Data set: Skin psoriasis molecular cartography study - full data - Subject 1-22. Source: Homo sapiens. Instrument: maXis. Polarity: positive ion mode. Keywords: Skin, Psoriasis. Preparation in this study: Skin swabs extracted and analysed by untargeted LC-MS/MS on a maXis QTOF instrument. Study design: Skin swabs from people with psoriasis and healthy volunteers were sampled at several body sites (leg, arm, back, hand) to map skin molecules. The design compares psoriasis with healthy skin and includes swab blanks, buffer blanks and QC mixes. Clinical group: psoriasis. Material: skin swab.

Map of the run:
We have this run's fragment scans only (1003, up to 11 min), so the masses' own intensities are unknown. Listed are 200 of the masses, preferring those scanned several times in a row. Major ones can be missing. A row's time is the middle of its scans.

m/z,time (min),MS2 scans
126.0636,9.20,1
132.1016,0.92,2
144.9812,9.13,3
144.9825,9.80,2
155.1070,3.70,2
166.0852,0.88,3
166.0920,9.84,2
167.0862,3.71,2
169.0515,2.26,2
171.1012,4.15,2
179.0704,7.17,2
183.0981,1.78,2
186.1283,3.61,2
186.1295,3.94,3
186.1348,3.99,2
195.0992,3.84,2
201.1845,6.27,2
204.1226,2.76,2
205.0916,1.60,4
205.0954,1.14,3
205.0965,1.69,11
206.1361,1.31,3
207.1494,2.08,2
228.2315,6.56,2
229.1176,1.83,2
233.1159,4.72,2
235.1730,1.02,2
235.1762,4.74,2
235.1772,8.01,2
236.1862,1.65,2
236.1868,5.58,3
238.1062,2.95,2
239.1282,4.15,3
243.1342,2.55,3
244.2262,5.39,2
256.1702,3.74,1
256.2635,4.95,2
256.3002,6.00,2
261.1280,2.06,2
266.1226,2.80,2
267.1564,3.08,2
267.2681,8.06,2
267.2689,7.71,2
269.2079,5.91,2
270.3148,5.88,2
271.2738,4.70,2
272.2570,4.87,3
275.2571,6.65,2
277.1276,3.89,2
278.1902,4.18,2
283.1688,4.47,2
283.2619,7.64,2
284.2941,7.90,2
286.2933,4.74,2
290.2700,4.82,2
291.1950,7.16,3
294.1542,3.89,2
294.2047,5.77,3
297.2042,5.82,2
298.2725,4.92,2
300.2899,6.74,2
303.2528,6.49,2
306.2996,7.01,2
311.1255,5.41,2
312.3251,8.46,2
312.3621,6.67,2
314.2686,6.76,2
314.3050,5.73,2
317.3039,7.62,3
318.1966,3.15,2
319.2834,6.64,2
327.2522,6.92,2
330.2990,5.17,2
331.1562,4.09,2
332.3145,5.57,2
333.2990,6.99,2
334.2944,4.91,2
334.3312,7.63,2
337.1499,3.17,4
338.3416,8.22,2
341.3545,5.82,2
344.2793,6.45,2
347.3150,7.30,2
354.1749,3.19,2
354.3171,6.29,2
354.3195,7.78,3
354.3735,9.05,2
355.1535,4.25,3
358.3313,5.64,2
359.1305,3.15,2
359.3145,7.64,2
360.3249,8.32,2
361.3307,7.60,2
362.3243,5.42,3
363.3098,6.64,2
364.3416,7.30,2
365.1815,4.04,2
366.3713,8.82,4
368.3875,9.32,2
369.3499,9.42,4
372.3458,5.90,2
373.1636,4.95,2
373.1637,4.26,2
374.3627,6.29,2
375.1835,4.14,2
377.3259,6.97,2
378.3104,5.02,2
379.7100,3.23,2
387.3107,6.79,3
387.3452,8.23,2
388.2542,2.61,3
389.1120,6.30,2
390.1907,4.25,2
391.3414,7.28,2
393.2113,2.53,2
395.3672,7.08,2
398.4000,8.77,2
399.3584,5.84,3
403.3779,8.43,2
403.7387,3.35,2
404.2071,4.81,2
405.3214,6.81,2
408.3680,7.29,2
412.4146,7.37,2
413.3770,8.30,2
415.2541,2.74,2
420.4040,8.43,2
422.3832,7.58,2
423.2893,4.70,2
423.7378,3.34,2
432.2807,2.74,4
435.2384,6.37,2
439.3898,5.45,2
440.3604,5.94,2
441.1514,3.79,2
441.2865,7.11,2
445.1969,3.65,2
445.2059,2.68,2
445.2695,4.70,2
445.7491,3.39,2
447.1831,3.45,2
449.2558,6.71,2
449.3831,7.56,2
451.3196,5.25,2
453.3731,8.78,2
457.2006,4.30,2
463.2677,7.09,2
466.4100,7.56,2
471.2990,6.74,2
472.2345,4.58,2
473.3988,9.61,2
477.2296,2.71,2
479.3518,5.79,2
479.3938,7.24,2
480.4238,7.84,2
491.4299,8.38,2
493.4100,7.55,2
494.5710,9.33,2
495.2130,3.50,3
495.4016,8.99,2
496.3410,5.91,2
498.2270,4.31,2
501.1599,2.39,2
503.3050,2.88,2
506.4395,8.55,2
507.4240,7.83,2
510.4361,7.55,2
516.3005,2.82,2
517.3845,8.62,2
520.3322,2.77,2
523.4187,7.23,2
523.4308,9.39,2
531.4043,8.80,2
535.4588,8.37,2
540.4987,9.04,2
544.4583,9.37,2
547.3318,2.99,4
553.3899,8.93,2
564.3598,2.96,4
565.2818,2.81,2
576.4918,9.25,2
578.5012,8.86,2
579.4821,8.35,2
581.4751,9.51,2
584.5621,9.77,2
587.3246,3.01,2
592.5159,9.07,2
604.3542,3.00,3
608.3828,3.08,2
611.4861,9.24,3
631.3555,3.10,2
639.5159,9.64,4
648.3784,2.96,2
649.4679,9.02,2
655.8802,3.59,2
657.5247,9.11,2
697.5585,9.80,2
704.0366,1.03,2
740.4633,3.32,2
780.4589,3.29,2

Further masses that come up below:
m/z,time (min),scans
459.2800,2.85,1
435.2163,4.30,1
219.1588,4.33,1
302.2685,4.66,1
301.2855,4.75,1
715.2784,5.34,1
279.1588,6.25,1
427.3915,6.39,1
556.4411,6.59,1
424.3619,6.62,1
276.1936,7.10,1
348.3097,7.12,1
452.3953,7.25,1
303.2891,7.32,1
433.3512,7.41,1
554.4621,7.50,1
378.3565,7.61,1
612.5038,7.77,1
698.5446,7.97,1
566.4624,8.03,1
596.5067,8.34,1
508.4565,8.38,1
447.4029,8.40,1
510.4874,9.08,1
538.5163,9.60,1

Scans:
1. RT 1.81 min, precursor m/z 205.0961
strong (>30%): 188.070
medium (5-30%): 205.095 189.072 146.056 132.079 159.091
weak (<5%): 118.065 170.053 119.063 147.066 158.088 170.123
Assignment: Level 2: Tryptophan | C11H12N2O2 | [M+H]+ | NC(Cc1c[nH]c2ccccc12)C(=O)O.
Peaks: 205.095 C11H13N2O2+ precursor | 188.070 C11H10NO2+ (NH3 lost) | 159.091 C10H11N2+ tryptophan immonium | 132.079 C9H10N+ (*Cc1c[nH]c2ccccc12) | 118.065 C8H8N+ (*c1c[nH]c2ccccc12)

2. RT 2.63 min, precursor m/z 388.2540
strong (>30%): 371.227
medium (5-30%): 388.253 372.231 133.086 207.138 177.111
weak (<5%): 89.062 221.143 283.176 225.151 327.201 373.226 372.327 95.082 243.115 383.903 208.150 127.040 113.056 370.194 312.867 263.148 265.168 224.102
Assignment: [M+NH4]+ of C16H34O9, probably Octaethylene glycol, OCCOCCOCCOCCOCCOCCOCCOCCO. (p = 0.88).
Ranked candidates for C16H34O9 [M+NH4]+: 0.88 Octaethylene glycol, OCCOCCOCCOCCOCCOCCOCCOCCO | 0.12 none of these
Peaks: 388.253 C16H38NO9+ precursor | 371.227 C16H35O9+ (NH3 lost) | 207.138 C13H19O2+ | 177.111 C8H17O4+ (*CCOCCOCCOCCO) | 133.086 C6H13O3+ (*CCOCCOCCO)

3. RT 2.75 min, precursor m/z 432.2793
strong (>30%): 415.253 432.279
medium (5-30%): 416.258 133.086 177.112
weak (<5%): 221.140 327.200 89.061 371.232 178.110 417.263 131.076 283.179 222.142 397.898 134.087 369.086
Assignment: [M+NH4]+ of C18H38O10, probably Nonaethylene glycol, OCCOCCOCCOCCOCCOCCOCCOCCOCCO. (p = 0.86).
Ranked candidates for C18H38O10 [M+NH4]+: 0.86 Nonaethylene glycol, OCCOCCOCCOCCOCCOCCOCCOCCOCCO | 0.14 none of these
Peaks: 432.279 C18H42NO10+ precursor | 415.253 C18H39O10+ (NH3 lost) | 177.112 C8H17O4+ (*CCOCCOCCOCCO) | 133.086 C6H13O3+ (*CCOCCOCCO)

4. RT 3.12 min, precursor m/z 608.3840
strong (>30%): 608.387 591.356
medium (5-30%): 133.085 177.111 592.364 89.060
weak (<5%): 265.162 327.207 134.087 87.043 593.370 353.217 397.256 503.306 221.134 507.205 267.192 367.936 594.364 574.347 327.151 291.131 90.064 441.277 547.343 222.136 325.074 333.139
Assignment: [M+NH4]+ of C26H54O14, probably HO-PEG13-OH, OCCOCCOCCOCCOCCOCCOCCOCCOCCOCCOCCOCCOCCO. (p = 0.83).
Ranked candidates for C26H54O14 [M+NH4]+: 0.83 HO-PEG13-OH, OCCOCCOCCOCCOCCOCCOCCOCCOCCOCCOCCOCCOCCO | 0.17 none of these
Peaks: 608.387 C26H58NO14+ precursor | 591.356 C26H55O14+ (NH3 lost) | 265.162 C12H25O6+ (*CCOCCOCCOCCOCCOCCO) | 177.111 C8H17O4+ (*CCOCCOCCOCCO) | 133.085 C6H13O3+ (*CCOCCOCCO) | 89.060 C4H9O2+ (*CCOCCO)

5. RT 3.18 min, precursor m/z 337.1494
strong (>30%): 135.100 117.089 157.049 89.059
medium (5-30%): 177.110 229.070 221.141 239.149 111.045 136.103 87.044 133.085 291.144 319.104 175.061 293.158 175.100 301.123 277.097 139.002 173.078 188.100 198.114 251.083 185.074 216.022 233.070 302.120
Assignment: [M+H]+ of C14H24O9; best candidate, uncertain: CCOCCOCCOC(=O)CC(O)(CC(=O)OCC)C(=O)O. (p = 0.67).
Ranked candidates for C14H24O9 [M+H]+: 0.67 CCOCCOCCOC(=O)CC(O)(CC(=O)OCC)C(=O)O | 0.33 none of these
Peaks: 293.158 C13H25O7+ (CO2 lost) | 291.144 C13H23O7+ (CH2O2 lost) | 239.149 C10H23O6+ (C4H2O3 lost) | 157.049 C7H9O4+ | 135.100 C6H15O3+ | 133.085 C6H13O3+ | 111.045 C6H7O2+ | 89.059 C4H9O2+ | 87.044 C4H7O2+

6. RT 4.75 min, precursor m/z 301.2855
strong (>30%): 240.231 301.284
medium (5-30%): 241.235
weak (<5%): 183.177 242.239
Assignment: Likely lauramidopropyl dimethylamine oxide, CCCCCCCCCCCC(=O)NCCC[N+](C)(C)[O-] or a close isomer (C17H36N2O2, [M+H]+). (p = 0.76).
Peaks: 301.284 C17H37N2O2+ precursor | 240.231 C15H30NO+ (C2H7NO lost)

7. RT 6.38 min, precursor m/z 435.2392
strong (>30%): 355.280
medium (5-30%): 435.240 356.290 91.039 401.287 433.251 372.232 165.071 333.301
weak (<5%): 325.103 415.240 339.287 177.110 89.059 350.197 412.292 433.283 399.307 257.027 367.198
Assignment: [M+Na]+ of C19H40O7S; a weak lead is 2-[2-(2-tridecoxyethoxy)ethoxy]ethyl hydrogen sulfate, CCCCCCCCCCCCCOCCOCCOCCOS(=O)(=O)O or something close to it. (p = 0.67).
Peaks: 435.240 C19H40NaO7S+ precursor | 355.280 C19H40NaO4+ (SO3 lost) | 91.039 C3H7O3+

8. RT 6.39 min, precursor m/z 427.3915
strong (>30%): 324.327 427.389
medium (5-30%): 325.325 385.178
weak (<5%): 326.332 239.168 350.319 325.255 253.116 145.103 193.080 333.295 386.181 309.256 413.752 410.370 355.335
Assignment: [M+H]+ of C25H50N2O3; a weak lead is carboxymethyl-dimethyl-[3-(octadecanoylamino)propyl]azanium, CCCCCCCCCCCCCCCCCC(=O)NCCC[N+](C)(C)CC(=O)[O-] or something close to it. A better scan would help confirm this. (p = 0.54).
Peaks: 427.389 C25H51N2O3+ precursor | 324.327 C21H42NO+

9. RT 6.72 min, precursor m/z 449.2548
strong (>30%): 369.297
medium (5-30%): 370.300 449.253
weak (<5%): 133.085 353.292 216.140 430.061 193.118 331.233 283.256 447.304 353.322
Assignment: Likely 2-[2-(2-tetradecoxyethoxy)ethoxy]ethyl hydrogen sulfate, CCCCCCCCCCCCCCOCCOCCOCCOS(=O)(=O)O or a close isomer (C20H42O7S, [M+Na]+). (p = 0.78).
Peaks: 449.253 C20H42NaO7S+ precursor | 369.297 C20H42NaO4+ (SO3 lost)

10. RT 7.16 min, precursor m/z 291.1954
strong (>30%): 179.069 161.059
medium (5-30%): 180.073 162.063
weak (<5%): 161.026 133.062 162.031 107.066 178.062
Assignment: C18H26O3, seen as [M+H]+; assigned to Octinoxate, CCCCC(CC)COC(=O)C=Cc1ccc(OC)cc1. (p = 1.00).
Ranked candidates for C18H26O3 [M+H]+: 1.00 Octinoxate, CCCCC(CC)COC(=O)C=Cc1ccc(OC)cc1 | 0.00 none of these
Peaks: 179.069 C10H11O3+ (*OC(=O)C=Cc1ccc(OC)cc1) | 161.059 C10H9O2+ (*C(=O)C=Cc1ccc(OC)cc1)

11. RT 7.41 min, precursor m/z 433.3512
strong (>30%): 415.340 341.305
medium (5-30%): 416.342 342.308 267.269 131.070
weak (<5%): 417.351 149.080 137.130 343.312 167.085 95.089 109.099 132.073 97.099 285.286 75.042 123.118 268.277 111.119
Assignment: [M+H]+ of C24H48O6; a weak lead is 3-(2,3-Dihydroxypropoxy)-2-hydroxypropyl stearate, CCCCCCCCCCCCCCCCCC(=O)OCC(O)COCC(O)CO or something close to it. (p = 0.52). Likely class: Glycerolipids.
Ranked candidates for C24H48O6 [M+H]+: 0.34 3-(2,3-Dihydroxypropoxy)-2-hydroxypropyl stearate, CCCCCCCCCCCCCCCCCC(=O)OCC(O)COCC(O)CO | 0.11 CC(C)CCCCCCCCCCCCCCC(=O)OCC(O)COCC(O)CO | 0.03 [2-(2,3-dihydroxypropoxy)-3-hydroxypropyl] octadecanoate, CCCCCCCCCCCCCCCCCC(=O)OCC(CO)OCC(O)CO | 0.52 none of these
Peaks: 415.340 C24H47O5+ (H2O lost) | 341.305 C21H41O3+ (C3H8O3 lost) | 267.269 C18H35O+ | 131.070 C6H11O3+

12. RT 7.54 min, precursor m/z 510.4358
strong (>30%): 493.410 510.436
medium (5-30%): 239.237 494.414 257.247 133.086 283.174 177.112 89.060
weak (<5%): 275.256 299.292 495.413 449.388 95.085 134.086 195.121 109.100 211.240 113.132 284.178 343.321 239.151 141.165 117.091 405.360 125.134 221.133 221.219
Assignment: [M+NH4]+ of C27H56O7; a weak lead is CCCCCCCCCCCCCCCOCCOCCOCCOCCOCCOCCO or something close to it. (p = 0.61). Likely class: Organooxygen compounds.
Peaks: 510.436 C27H60NO7+ precursor | 493.410 C27H57O7+ (NH3 lost) | 283.174 C12H27O7+ | 275.256 C16H35O3+ | 257.247 C16H33O2+ | 239.237 C16H31O+

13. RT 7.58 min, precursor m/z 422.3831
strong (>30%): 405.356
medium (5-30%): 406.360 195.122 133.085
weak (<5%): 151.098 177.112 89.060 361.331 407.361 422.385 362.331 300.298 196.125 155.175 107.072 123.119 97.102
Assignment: [M+NH4]+ of C23H48O5; a weak lead is 2-[2-[2-(2-pentadecoxyethoxy)ethoxy]ethoxy]ethanol, CCCCCCCCCCCCCCCOCCOCCOCCOCCO or something close to it. (p = 0.65).
Peaks: 422.385 C23H52NO5+ precursor | 405.356 C23H49O5+ (NH3 lost) | 195.122 C8H19O5+

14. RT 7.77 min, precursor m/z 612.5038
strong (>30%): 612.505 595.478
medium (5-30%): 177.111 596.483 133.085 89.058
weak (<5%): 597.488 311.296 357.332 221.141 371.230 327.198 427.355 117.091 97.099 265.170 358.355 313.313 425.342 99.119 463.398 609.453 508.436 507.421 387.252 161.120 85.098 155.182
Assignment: [M+NH4]+ of C32H66O9; a weak lead is CCCCCCCCCCCCCCCCOCCOCCOCCOCCOCCOCCOCCOCCO or something close to it. (p = 0.50).
Peaks: 612.505 C32H70NO9+ precursor | 595.478 C32H67O9+ (NH3 lost) | 508.436 C31H58NO4+ | 507.421 C28H59O7+ | 463.398 C26H55O6+ | 327.198 C14H31O8+ | 311.296 C20H39O2+ | 117.091 C6H13O2+

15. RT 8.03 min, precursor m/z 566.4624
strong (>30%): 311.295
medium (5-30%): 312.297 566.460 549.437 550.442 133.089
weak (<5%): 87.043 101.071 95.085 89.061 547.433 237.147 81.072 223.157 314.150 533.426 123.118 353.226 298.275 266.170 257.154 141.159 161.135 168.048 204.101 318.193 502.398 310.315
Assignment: [M+NH4]+ of C30H60O8; a weak lead is CCCCCCCCCCCCCCCCCC(=O)OCCOCCOCCOCCOCCOCCO or something close to it. (p = 0.56).
Peaks: 566.460 C30H64NO8+ precursor | 549.437 C30H61O8+ (NH3 lost) | 311.295 C20H39O2+ | 87.043 C4H7O2+

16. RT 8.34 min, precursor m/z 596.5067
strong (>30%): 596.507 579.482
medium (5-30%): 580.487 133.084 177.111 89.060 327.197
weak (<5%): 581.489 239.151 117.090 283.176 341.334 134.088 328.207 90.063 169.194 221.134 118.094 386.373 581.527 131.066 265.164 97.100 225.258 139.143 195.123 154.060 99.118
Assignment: [M+NH4]+ of C32H66O8; a weak lead is CCCCCCCCCCCCCCCCCCOCCOCCOCCOCCOCCOCCOCCO or something close to it. (p = 0.51).
Ranked candidates for C32H66O8 [M+NH4]+: 0.32 CCCCCCCCCCCCCCCCCCOCCOCCOCCOCCOCCOCCOCCO | 0.68 none of these
Peaks: 596.507 C32H70NO8+ precursor | 579.482 C32H67O8+ (NH3 lost) | 169.194 C12H25+ | 117.090 C6H13O2+

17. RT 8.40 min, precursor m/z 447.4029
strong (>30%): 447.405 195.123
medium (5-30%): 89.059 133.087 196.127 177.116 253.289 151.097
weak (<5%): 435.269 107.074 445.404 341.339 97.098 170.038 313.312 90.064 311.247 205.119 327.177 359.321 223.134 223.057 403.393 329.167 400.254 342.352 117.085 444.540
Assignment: [M+H]+ of C26H54O5; a weak lead is 2-[2-[2-(2-octadecoxyethoxy)ethoxy]ethoxy]ethanol, CCCCCCCCCCCCCCCCCCOCCOCCOCCOCCO or something close to it. (p = 0.51).
Ranked candidates for C26H54O5 [M+H]+: 0.29 2-[2-[2-(2-octadecoxyethoxy)ethoxy]ethoxy]ethanol, CCCCCCCCCCCCCCCCCCOCCOCCOCCOCCO | 0.71 none of these
Peaks: 447.405 C26H55O5+ precursor | 341.339 C22H45O2+ | 253.289 C18H37+ | 195.123 C8H19O5+ | 151.097 C6H15O4+

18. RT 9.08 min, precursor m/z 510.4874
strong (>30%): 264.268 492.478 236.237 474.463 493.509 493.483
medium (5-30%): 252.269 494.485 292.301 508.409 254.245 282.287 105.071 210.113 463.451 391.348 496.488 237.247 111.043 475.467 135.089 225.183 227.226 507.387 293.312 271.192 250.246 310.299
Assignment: Tentatively the lipid Cer 32:1;O2 (C32H63NO3, [M+H]+). (p = 0.50).
Peaks: 492.478 C32H62NO2+ (H2O lost) | 474.463 C32H60NO+ (2 H2O lost) | 463.451 C31H59O2+ (CH5NO lost) | 292.301 C20H38N+ | 264.268 C18H34N+ | 252.269 C17H34N+ | 236.237 C16H30N+ | 225.183 C14H25O2+ | 111.043 C6H7O2+

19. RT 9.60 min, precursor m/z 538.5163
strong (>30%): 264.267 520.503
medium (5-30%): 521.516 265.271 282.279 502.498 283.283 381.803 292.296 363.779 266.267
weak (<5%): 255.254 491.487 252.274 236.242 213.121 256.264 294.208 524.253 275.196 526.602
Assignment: [M+H]+ of Cer 18:1;O2/16:0, C34H67NO3 (rule-based lipid annotation).
Peaks: 502.498 C34H64NO+ (2 H2O lost) | 282.279 C18H36NO+ | 264.267 C18H34N+

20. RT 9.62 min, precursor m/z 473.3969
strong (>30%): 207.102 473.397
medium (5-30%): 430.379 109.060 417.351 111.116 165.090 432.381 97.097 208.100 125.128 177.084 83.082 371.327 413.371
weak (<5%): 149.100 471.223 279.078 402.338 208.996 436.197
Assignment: [M+H]+ of C31H52O3; a weak lead is alpha-TOCHOPHERYL ACETATE, CC(=O)Oc1c(C)c(C)c2c(c1C)CCC(C)(CCCC(C)CCCC(C)CCCC(C)C)O2 or something close to it. (p = 0.60).
Ranked candidates for C31H52O3 [M+H]+: 0.39 alpha-TOCHOPHERYL ACETATE, CC(=O)Oc1c(C)c(C)c2c(c1C)CCC(C)(CCCC(C)CCCC(C)CCCC(C)C)O2 | 0.08 CCC(C)CCCC(C)CCCC(C)CCC1(C)CCc2c(C)c(OC(C)=O)c(C)c(C)c2O1 | 0.05 Cc1c(C)c2c(c(C)c1OCC=O)CCC(C)(CCCC(C)CCCC(C)CCCC(C)C)O2 | 0.05 CCC(CCCC(C)CCCC(C)C)CCC1(C)CCc2c(C)c(OC(C)=O)c(C)c(C)c2O1 | 0.04 CC(=O)Oc1c(C)c(C)c2c(c1C)CCC(C)(CCCCC(C)CCCC(C)CCC(C)C)O2 | 0.39 none of these
Peaks: 473.397 C31H53O3+ precursor | 430.379 C29H50O2+• | 371.327 C26H43O+ | 207.102 C12H15O3+ | 165.090 C10H13O2+ | 111.116 C8H15+

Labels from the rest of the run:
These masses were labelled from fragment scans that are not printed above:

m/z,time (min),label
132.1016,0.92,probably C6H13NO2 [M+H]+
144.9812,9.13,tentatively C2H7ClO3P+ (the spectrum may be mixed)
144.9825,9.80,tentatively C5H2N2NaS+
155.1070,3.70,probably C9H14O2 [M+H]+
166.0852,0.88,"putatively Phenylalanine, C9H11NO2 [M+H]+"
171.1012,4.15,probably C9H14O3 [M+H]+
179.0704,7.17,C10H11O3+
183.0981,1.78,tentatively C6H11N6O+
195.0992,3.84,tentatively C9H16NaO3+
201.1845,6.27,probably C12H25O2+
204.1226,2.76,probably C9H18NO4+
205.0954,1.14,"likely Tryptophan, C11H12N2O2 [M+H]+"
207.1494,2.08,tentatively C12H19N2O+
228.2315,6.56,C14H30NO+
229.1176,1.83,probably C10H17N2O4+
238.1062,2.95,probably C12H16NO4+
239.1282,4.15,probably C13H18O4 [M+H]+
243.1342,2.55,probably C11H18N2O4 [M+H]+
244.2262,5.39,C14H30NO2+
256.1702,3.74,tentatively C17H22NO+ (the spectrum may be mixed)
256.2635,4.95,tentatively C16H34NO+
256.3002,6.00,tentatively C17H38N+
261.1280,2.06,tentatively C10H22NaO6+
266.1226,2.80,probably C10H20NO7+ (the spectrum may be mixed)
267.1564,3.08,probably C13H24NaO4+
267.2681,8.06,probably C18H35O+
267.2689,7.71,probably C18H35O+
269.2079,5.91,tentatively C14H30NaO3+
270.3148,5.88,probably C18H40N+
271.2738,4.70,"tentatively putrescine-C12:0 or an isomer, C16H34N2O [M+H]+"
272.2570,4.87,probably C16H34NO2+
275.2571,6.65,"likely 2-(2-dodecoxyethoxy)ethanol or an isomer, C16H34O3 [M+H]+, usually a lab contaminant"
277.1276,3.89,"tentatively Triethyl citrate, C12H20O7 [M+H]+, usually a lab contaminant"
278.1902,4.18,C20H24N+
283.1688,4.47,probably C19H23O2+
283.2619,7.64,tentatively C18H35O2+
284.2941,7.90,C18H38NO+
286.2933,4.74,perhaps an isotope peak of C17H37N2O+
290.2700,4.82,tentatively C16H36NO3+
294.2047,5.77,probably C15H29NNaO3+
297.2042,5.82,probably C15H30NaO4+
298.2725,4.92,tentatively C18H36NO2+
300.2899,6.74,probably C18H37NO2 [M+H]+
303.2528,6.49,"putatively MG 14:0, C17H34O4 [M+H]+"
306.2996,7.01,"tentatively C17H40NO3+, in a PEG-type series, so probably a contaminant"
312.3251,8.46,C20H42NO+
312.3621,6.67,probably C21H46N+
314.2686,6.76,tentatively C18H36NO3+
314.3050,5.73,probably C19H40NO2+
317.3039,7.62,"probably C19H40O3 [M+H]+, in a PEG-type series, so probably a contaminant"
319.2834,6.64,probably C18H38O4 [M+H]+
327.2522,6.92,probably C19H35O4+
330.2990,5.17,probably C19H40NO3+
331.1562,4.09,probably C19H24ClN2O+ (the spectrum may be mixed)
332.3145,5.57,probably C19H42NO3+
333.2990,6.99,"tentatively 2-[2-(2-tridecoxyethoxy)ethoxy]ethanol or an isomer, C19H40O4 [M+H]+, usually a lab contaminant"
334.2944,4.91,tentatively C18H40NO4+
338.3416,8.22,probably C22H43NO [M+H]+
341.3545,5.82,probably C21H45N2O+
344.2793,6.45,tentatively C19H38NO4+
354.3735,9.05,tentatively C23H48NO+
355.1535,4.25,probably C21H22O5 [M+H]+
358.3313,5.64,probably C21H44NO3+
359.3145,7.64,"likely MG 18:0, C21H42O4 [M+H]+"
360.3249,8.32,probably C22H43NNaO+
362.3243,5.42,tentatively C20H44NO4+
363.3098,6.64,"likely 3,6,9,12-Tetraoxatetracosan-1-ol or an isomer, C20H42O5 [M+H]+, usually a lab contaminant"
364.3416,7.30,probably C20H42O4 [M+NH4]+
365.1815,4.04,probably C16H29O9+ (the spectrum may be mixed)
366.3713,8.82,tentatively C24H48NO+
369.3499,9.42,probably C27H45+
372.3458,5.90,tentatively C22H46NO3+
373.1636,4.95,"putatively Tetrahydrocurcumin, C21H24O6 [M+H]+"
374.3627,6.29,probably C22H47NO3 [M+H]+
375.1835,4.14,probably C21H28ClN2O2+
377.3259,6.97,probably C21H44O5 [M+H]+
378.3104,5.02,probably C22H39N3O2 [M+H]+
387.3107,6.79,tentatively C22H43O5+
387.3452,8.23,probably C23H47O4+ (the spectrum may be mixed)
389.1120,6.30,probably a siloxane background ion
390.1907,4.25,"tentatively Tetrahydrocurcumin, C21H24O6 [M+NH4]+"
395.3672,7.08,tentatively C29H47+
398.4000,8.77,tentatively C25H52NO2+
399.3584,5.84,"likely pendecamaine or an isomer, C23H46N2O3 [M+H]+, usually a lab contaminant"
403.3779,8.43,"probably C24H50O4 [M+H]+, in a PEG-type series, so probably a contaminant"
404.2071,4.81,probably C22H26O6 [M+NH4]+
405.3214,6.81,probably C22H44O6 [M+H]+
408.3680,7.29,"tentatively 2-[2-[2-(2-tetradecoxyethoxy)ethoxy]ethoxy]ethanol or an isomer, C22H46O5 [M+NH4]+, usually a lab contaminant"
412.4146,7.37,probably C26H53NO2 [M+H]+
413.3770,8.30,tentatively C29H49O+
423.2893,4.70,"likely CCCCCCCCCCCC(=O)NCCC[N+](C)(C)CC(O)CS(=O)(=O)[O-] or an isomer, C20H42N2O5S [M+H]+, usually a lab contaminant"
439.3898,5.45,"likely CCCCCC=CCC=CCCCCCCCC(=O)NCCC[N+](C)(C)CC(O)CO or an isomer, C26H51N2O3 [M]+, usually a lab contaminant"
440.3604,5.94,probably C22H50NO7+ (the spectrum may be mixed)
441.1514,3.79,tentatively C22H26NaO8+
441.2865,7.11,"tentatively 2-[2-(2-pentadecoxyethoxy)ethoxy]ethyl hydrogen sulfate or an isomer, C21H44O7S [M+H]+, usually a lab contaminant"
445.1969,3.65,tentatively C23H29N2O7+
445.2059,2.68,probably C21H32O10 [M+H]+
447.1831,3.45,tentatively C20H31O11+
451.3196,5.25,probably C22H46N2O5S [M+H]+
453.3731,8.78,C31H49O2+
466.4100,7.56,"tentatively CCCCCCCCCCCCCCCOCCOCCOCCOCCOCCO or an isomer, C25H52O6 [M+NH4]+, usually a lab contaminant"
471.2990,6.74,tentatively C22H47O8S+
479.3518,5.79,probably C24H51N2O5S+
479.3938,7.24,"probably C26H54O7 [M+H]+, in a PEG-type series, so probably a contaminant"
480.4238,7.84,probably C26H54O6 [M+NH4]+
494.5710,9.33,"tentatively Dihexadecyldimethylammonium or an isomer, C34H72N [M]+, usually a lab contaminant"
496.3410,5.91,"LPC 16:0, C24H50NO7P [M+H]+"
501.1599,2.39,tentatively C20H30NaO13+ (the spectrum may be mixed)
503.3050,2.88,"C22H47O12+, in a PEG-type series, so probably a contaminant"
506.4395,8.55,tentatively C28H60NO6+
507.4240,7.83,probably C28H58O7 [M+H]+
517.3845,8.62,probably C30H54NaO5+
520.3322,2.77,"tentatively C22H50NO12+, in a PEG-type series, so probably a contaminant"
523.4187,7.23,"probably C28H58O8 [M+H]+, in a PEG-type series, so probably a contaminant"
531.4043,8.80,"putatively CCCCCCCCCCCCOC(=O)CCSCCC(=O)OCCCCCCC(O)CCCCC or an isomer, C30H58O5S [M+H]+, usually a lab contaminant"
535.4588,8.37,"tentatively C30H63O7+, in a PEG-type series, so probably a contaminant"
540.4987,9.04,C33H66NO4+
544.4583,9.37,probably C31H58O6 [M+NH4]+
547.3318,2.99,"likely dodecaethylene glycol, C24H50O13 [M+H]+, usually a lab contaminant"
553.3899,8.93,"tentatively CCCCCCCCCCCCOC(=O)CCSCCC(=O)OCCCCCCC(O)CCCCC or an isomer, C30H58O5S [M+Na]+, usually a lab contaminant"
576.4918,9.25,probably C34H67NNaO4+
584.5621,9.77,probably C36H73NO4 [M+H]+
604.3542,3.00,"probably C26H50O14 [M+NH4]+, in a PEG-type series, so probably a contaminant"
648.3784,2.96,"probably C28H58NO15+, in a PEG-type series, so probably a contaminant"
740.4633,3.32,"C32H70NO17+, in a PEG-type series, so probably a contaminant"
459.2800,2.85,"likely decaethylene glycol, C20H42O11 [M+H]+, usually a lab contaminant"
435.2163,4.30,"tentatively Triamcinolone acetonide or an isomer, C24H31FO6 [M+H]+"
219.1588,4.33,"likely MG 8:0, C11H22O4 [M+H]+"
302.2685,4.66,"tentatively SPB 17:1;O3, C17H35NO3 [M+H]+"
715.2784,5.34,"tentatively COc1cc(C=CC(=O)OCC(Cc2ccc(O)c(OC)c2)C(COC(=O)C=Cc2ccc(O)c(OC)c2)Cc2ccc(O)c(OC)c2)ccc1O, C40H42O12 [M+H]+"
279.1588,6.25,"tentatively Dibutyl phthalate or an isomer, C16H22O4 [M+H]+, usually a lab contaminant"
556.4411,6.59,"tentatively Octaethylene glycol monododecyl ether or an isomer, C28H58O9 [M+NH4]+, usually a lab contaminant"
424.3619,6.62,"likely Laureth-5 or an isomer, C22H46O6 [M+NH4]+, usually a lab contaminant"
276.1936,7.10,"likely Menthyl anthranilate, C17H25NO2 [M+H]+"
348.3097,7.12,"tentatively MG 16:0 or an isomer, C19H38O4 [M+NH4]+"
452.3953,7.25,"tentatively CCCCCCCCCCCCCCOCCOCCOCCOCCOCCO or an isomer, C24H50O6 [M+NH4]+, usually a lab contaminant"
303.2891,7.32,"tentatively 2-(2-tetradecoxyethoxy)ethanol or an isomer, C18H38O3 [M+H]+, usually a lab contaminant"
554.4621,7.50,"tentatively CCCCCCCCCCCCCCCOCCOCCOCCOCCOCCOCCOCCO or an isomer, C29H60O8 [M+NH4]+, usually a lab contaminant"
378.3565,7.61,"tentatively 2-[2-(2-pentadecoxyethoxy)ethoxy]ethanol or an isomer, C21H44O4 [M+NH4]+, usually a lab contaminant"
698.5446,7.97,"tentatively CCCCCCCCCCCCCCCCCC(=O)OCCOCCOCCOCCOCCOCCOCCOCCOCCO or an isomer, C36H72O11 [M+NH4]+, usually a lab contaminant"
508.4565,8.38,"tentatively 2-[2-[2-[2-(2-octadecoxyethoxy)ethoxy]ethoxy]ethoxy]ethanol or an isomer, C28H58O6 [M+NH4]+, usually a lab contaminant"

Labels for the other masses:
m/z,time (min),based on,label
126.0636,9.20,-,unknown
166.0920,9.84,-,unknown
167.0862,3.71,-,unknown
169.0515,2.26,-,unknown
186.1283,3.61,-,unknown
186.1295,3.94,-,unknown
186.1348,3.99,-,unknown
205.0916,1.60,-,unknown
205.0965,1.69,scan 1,"putatively Tryptophan, C11H12N2O2 [M+H]+"
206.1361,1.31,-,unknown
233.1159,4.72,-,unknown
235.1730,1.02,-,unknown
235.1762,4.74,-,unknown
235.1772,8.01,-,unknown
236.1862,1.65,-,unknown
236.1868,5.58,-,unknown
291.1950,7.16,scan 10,"Octinoxate, C18H26O3 [M+H]+, usually a lab contaminant"
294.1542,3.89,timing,"probably [M+NH4]+ of the molecule that gives 277.1276 (tentatively Triethyl citrate), usually a lab contaminant"
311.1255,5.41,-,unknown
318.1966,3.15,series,"probably an ethoxylated polymer, one of a series with steps of C2H4O"
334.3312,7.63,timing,"probably [M+NH4]+ of the molecule that gives 317.3039 (C19H40O3), in a PEG-type series, so probably a contaminant"
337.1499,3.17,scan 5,"tentatively CCOCCOCCOC(=O)CC(O)(CC(=O)OCC)C(=O)O, C14H24O9 [M+H]+"
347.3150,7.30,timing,probably [M+H]+ of the molecule that gives 364.3416 (C20H42O4)
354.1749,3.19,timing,probably [M+NH4]+ of the molecule that gives 337.1499 (tentatively CCOCCOCCOC(=O)CC(O)(CC(=O)OCC)C(=O)O)
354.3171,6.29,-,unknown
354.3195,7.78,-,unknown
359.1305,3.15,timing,probably [M+Na]+ of the molecule that gives 337.1499 (tentatively CCOCCOCCOC(=O)CC(O)(CC(=O)OCC)C(=O)O)
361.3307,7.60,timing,"probably [M+H]+ of the molecule that gives 378.3565 (tentatively 2-[2-(2-pentadecoxyethoxy)ethoxy]ethanol or an isomer), usually a lab contaminant"
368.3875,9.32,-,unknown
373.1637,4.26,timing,probably [M+H]+ of the molecule that gives 390.1907 (tentatively Tetrahydrocurcumin)
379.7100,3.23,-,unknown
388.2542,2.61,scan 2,"likely Octaethylene glycol, C16H34O9 [M+NH4]+, usually a lab contaminant"
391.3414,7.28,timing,"probably [M+H]+ of the molecule that gives 408.3680 (C22H46O5), usually a lab contaminant"
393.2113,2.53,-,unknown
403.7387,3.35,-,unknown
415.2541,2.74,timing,"probably [M+H]+ of the molecule that gives 432.2807 (likely Nonaethylene glycol), usually a lab contaminant"
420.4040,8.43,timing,"probably [M+NH4]+ of the molecule that gives 403.3779 (C24H50O4), in a PEG-type series, so probably a contaminant"
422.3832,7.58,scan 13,"tentatively 2-[2-[2-(2-pentadecoxyethoxy)ethoxy]ethoxy]ethanol or an isomer, C23H48O5 [M+NH4]+, usually a lab contaminant"
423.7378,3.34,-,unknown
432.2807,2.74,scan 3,"likely Nonaethylene glycol, C18H38O10 [M+NH4]+, usually a lab contaminant"
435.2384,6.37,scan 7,"tentatively 2-[2-(2-tridecoxyethoxy)ethoxy]ethyl hydrogen sulfate or an isomer, C19H40O7S [M+Na]+, usually a lab contaminant"
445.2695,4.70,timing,"probably [M+Na]+ of the molecule that gives 423.2893 (C20H42N2O5S), usually a lab contaminant"
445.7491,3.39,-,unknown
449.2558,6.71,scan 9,"likely 2-[2-(2-tetradecoxyethoxy)ethoxy]ethyl hydrogen sulfate or an isomer, C20H42O7S [M+Na]+, usually a lab contaminant"
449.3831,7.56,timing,"probably [M+H]+ of the molecule that gives 466.4100 (tentatively CCCCCCCCCCCCCCCOCCOCCOCCOCCOCCO or an isomer), usually a lab contaminant"
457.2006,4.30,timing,probably [M+Na]+ of the molecule that gives 435.2163 (tentatively Triamcinolone acetonide or an isomer)
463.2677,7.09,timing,"probably [M+Na]+ of the molecule that gives 441.2865 (C21H44O7S), usually a lab contaminant"
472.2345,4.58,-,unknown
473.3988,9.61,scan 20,"tentatively alpha-TOCHOPHERYL ACETATE or an isomer, C31H52O3 [M+H]+"
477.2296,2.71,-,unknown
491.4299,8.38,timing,"probably [M+H]+ of the molecule that gives 508.4565 (C28H58O6), usually a lab contaminant"
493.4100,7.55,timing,"probably [M+H]+ of the molecule that gives 510.4361 (tentatively CCCCCCCCCCCCCCCOCCOCCOCCOCCOCCOCCO or an isomer), usually a lab contaminant"
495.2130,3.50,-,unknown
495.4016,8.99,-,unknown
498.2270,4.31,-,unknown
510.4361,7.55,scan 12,"tentatively CCCCCCCCCCCCCCCOCCOCCOCCOCCOCCOCCO or an isomer, C27H56O7 [M+NH4]+, usually a lab contaminant"
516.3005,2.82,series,"probably an ethoxylated polymer, one of a series with steps of C2H4O"
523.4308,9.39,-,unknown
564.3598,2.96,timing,"probably [M+NH4]+ of the molecule that gives 547.3318 (likely dodecaethylene glycol), usually a lab contaminant"
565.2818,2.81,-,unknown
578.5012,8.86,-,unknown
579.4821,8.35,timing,"probably [M+H]+ of the molecule that gives 596.5067 (tentatively CCCCCCCCCCCCCCCCCCOCCOCCOCCOCCOCCOCCOCCO or an isomer), usually a lab contaminant"
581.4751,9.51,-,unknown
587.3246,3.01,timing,"probably [M+H]+ of the molecule that gives 604.3542 (C26H50O14), in a PEG-type series, so probably a contaminant"
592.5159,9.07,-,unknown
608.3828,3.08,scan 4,"likely HO-PEG13-OH, C26H54O14 [M+NH4]+, usually a lab contaminant"
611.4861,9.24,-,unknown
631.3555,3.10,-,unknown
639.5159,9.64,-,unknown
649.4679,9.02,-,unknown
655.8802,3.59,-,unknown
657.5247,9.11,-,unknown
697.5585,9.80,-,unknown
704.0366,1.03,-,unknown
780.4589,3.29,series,"probably an ethoxylated polymer, one of a series with steps of C2H4O"
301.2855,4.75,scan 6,"likely lauramidopropyl dimethylamine oxide or an isomer, C17H36N2O2 [M+H]+, usually a lab contaminant"
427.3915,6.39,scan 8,"tentatively carboxymethyl-dimethyl-[3-(octadecanoylamino)propyl]azanium or an isomer, C25H50N2O3 [M+H]+, usually a lab contaminant"
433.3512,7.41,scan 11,"tentatively 3-(2,3-Dihydroxypropoxy)-2-hydroxypropyl stearate or an isomer, C24H48O6 [M+H]+, usually a lab contaminant"
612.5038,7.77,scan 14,"tentatively CCCCCCCCCCCCCCCCOCCOCCOCCOCCOCCOCCOCCOCCO or an isomer, C32H66O9 [M+NH4]+, usually a lab contaminant"
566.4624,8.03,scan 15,"tentatively CCCCCCCCCCCCCCCCCC(=O)OCCOCCOCCOCCOCCOCCO or an isomer, C30H60O8 [M+NH4]+, usually a lab contaminant"
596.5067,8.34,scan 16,"tentatively CCCCCCCCCCCCCCCCCCOCCOCCOCCOCCOCCOCCOCCO or an isomer, C32H66O8 [M+NH4]+, usually a lab contaminant"
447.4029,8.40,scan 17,"tentatively 2-[2-[2-(2-octadecoxyethoxy)ethoxy]ethoxy]ethanol or an isomer, C26H54O5 [M+H]+, usually a lab contaminant"
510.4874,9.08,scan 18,"tentatively Cer 32:1;O2, C32H63NO3 [M+H]+"
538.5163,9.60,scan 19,"Cer 18:1;O2/16:0, C34H67NO3 [M+H]+"

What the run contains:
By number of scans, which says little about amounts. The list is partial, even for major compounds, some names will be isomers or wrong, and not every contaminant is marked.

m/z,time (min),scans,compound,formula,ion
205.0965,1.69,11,putatively Tryptophan,C11H12N2O2,[M+H]+
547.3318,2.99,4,"likely dodecaethylene glycol, usually a lab contaminant",C24H50O13,[M+H]+
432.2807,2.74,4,"likely Nonaethylene glycol, usually a lab contaminant",C18H38O10,[M+NH4]+
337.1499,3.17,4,tentatively CCOCCOCCOC(=O)CC(O)(CC(=O)OCC)C(=O)O,C14H24O9,[M+H]+
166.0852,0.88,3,putatively Phenylalanine,C9H11NO2,[M+H]+
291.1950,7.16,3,"Octinoxate, usually a lab contaminant",C18H26O3,[M+H]+
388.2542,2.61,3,"likely Octaethylene glycol, usually a lab contaminant",C16H34O9,[M+NH4]+
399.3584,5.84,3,"likely pendecamaine or an isomer, usually a lab contaminant",C23H46N2O3,[M+H]+
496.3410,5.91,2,LPC 16:0,C24H50NO7P,[M+H]+
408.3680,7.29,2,"tentatively 2-[2-[2-(2-tetradecoxyethoxy)ethoxy]ethoxy]ethanol or an isomer, usually a lab contaminant",C22H46O5,[M+NH4]+
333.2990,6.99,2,"tentatively 2-[2-(2-tridecoxyethoxy)ethoxy]ethanol or an isomer, usually a lab contaminant",C19H40O4,[M+H]+
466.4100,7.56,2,"tentatively CCCCCCCCCCCCCCCOCCOCCOCCOCCOCCO or an isomer, usually a lab contaminant",C25H52O6,[M+NH4]+
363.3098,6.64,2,"likely 3,6,9,12-Tetraoxatetracosan-1-ol or an isomer, usually a lab contaminant",C20H42O5,[M+H]+
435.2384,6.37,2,"tentatively 2-[2-(2-tridecoxyethoxy)ethoxy]ethyl hydrogen sulfate or an isomer, usually a lab contaminant",C19H40O7S,[M+Na]+
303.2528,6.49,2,putatively MG 14:0,C17H34O4,[M+H]+
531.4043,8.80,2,"putatively CCCCCCCCCCCCOC(=O)CCSCCC(=O)OCCCCCCC(O)CCCCC or an isomer, usually a lab contaminant",C30H58O5S,[M+H]+
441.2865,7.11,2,"tentatively 2-[2-(2-pentadecoxyethoxy)ethoxy]ethyl hydrogen sulfate or an isomer, usually a lab contaminant",C21H44O7S,[M+H]+
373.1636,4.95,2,putatively Tetrahydrocurcumin,C21H24O6,[M+H]+
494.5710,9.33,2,"tentatively Dihexadecyldimethylammonium or an isomer, usually a lab contaminant",C34H72N,[M]+
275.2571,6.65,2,"likely 2-(2-dodecoxyethoxy)ethanol or an isomer, usually a lab contaminant",C16H34O3,[M+H]+
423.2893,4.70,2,"likely CCCCCCCCCCCC(=O)NCCC[N+](C)(C)CC(O)CS(=O)(=O)[O-] or an isomer, usually a lab contaminant",C20H42N2O5S,[M+H]+
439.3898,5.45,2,"likely CCCCCC=CCC=CCCCCCCCC(=O)NCCC[N+](C)(C)CC(O)CO or an isomer, usually a lab contaminant",C26H51N2O3,[M]+
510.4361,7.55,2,"tentatively CCCCCCCCCCCCCCCOCCOCCOCCOCCOCCOCCO or an isomer, usually a lab contaminant",C27H56O7,[M+NH4]+
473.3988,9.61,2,tentatively alpha-TOCHOPHERYL ACETATE or an isomer,C31H52O3,[M+H]+
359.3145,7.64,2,likely MG 18:0,C21H42O4,[M+H]+
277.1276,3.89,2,"tentatively Triethyl citrate, usually a lab contaminant",C12H20O7,[M+H]+
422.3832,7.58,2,"tentatively 2-[2-[2-(2-pentadecoxyethoxy)ethoxy]ethoxy]ethanol or an isomer, usually a lab contaminant",C23H48O5,[M+NH4]+
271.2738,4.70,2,tentatively putrescine-C12:0 or an isomer,C16H34N2O,[M+H]+
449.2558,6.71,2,"likely 2-[2-(2-tetradecoxyethoxy)ethoxy]ethyl hydrogen sulfate or an isomer, usually a lab contaminant",C20H42O7S,[M+Na]+
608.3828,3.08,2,"likely HO-PEG13-OH, usually a lab contaminant",C26H54O14,[M+NH4]+
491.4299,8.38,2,"tentatively 2-[2-[2-[2-(2-octadecoxyethoxy)ethoxy]ethoxy]ethoxy]ethanol or an isomer, usually a lab contaminant",C28H58O6,probably [M+H]+
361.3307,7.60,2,"tentatively 2-[2-(2-pentadecoxyethoxy)ethoxy]ethanol or an isomer, usually a lab contaminant",C21H44O4,probably [M+H]+
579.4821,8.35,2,"tentatively CCCCCCCCCCCCCCCCCCOCCOCCOCCOCCOCCOCCOCCO or an isomer, usually a lab contaminant",C32H66O8,probably [M+H]+
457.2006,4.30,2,tentatively Triamcinolone acetonide or an isomer,C24H31FO6,probably [M+Na]+
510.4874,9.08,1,tentatively Cer 32:1;O2,C32H63NO3,[M+H]+
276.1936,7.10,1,likely Menthyl anthranilate,C17H25NO2,[M+H]+
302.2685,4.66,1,tentatively SPB 17:1;O3,C17H35NO3,[M+H]+
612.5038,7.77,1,"tentatively CCCCCCCCCCCCCCCCOCCOCCOCCOCCOCCOCCOCCOCCO or an isomer, usually a lab contaminant",C32H66O9,[M+NH4]+
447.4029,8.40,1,"tentatively 2-[2-[2-(2-octadecoxyethoxy)ethoxy]ethoxy]ethanol or an isomer, usually a lab contaminant",C26H54O5,[M+H]+
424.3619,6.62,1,"likely Laureth-5 or an isomer, usually a lab contaminant",C22H46O6,[M+NH4]+
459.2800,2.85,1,"likely decaethylene glycol, usually a lab contaminant",C20H42O11,[M+H]+
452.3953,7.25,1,"tentatively CCCCCCCCCCCCCCOCCOCCOCCOCCOCCO or an isomer, usually a lab contaminant",C24H50O6,[M+NH4]+
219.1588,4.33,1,likely MG 8:0,C11H22O4,[M+H]+
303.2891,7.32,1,"tentatively 2-(2-tetradecoxyethoxy)ethanol or an isomer, usually a lab contaminant",C18H38O3,[M+H]+
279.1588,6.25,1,"tentatively Dibutyl phthalate or an isomer, usually a lab contaminant",C16H22O4,[M+H]+
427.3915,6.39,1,"tentatively carboxymethyl-dimethyl-[3-(octadecanoylamino)propyl]azanium or an isomer, usually a lab contaminant",C25H50N2O3,[M+H]+
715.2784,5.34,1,tentatively COc1cc(C=CC(=O)OCC(Cc2ccc(O)c(OC)c2)C(COC(=O)C=Cc2ccc(O)c(OC)c2)Cc2ccc(O)c(OC)c2)ccc1O,C40H42O12,[M+H]+
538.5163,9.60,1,Cer 18:1;O2/16:0,C34H67NO3,[M+H]+
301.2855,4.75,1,"likely lauramidopropyl dimethylamine oxide or an isomer, usually a lab contaminant",C17H36N2O2,[M+H]+
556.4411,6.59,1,"tentatively Octaethylene glycol monododecyl ether or an isomer, usually a lab contaminant",C28H58O9,[M+NH4]+
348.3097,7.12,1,tentatively MG 16:0 or an isomer,C19H38O4,[M+NH4]+
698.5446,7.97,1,"tentatively CCCCCCCCCCCCCCCCCC(=O)OCCOCCOCCOCCOCCOCCOCCOCCOCCO or an isomer, usually a lab contaminant",C36H72O11,[M+NH4]+
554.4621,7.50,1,"tentatively CCCCCCCCCCCCCCCOCCOCCOCCOCCOCCOCCOCCO or an isomer, usually a lab contaminant",C29H60O8,[M+NH4]+
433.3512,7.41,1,"tentatively 3-(2,3-Dihydroxypropoxy)-2-hydroxypropyl stearate or an isomer, usually a lab contaminant",C24H48O6,[M+H]+
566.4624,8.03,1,"tentatively CCCCCCCCCCCCCCCCCC(=O)OCCOCCOCCOCCOCCOCCO or an isomer, usually a lab contaminant",C30H60O8,[M+NH4]+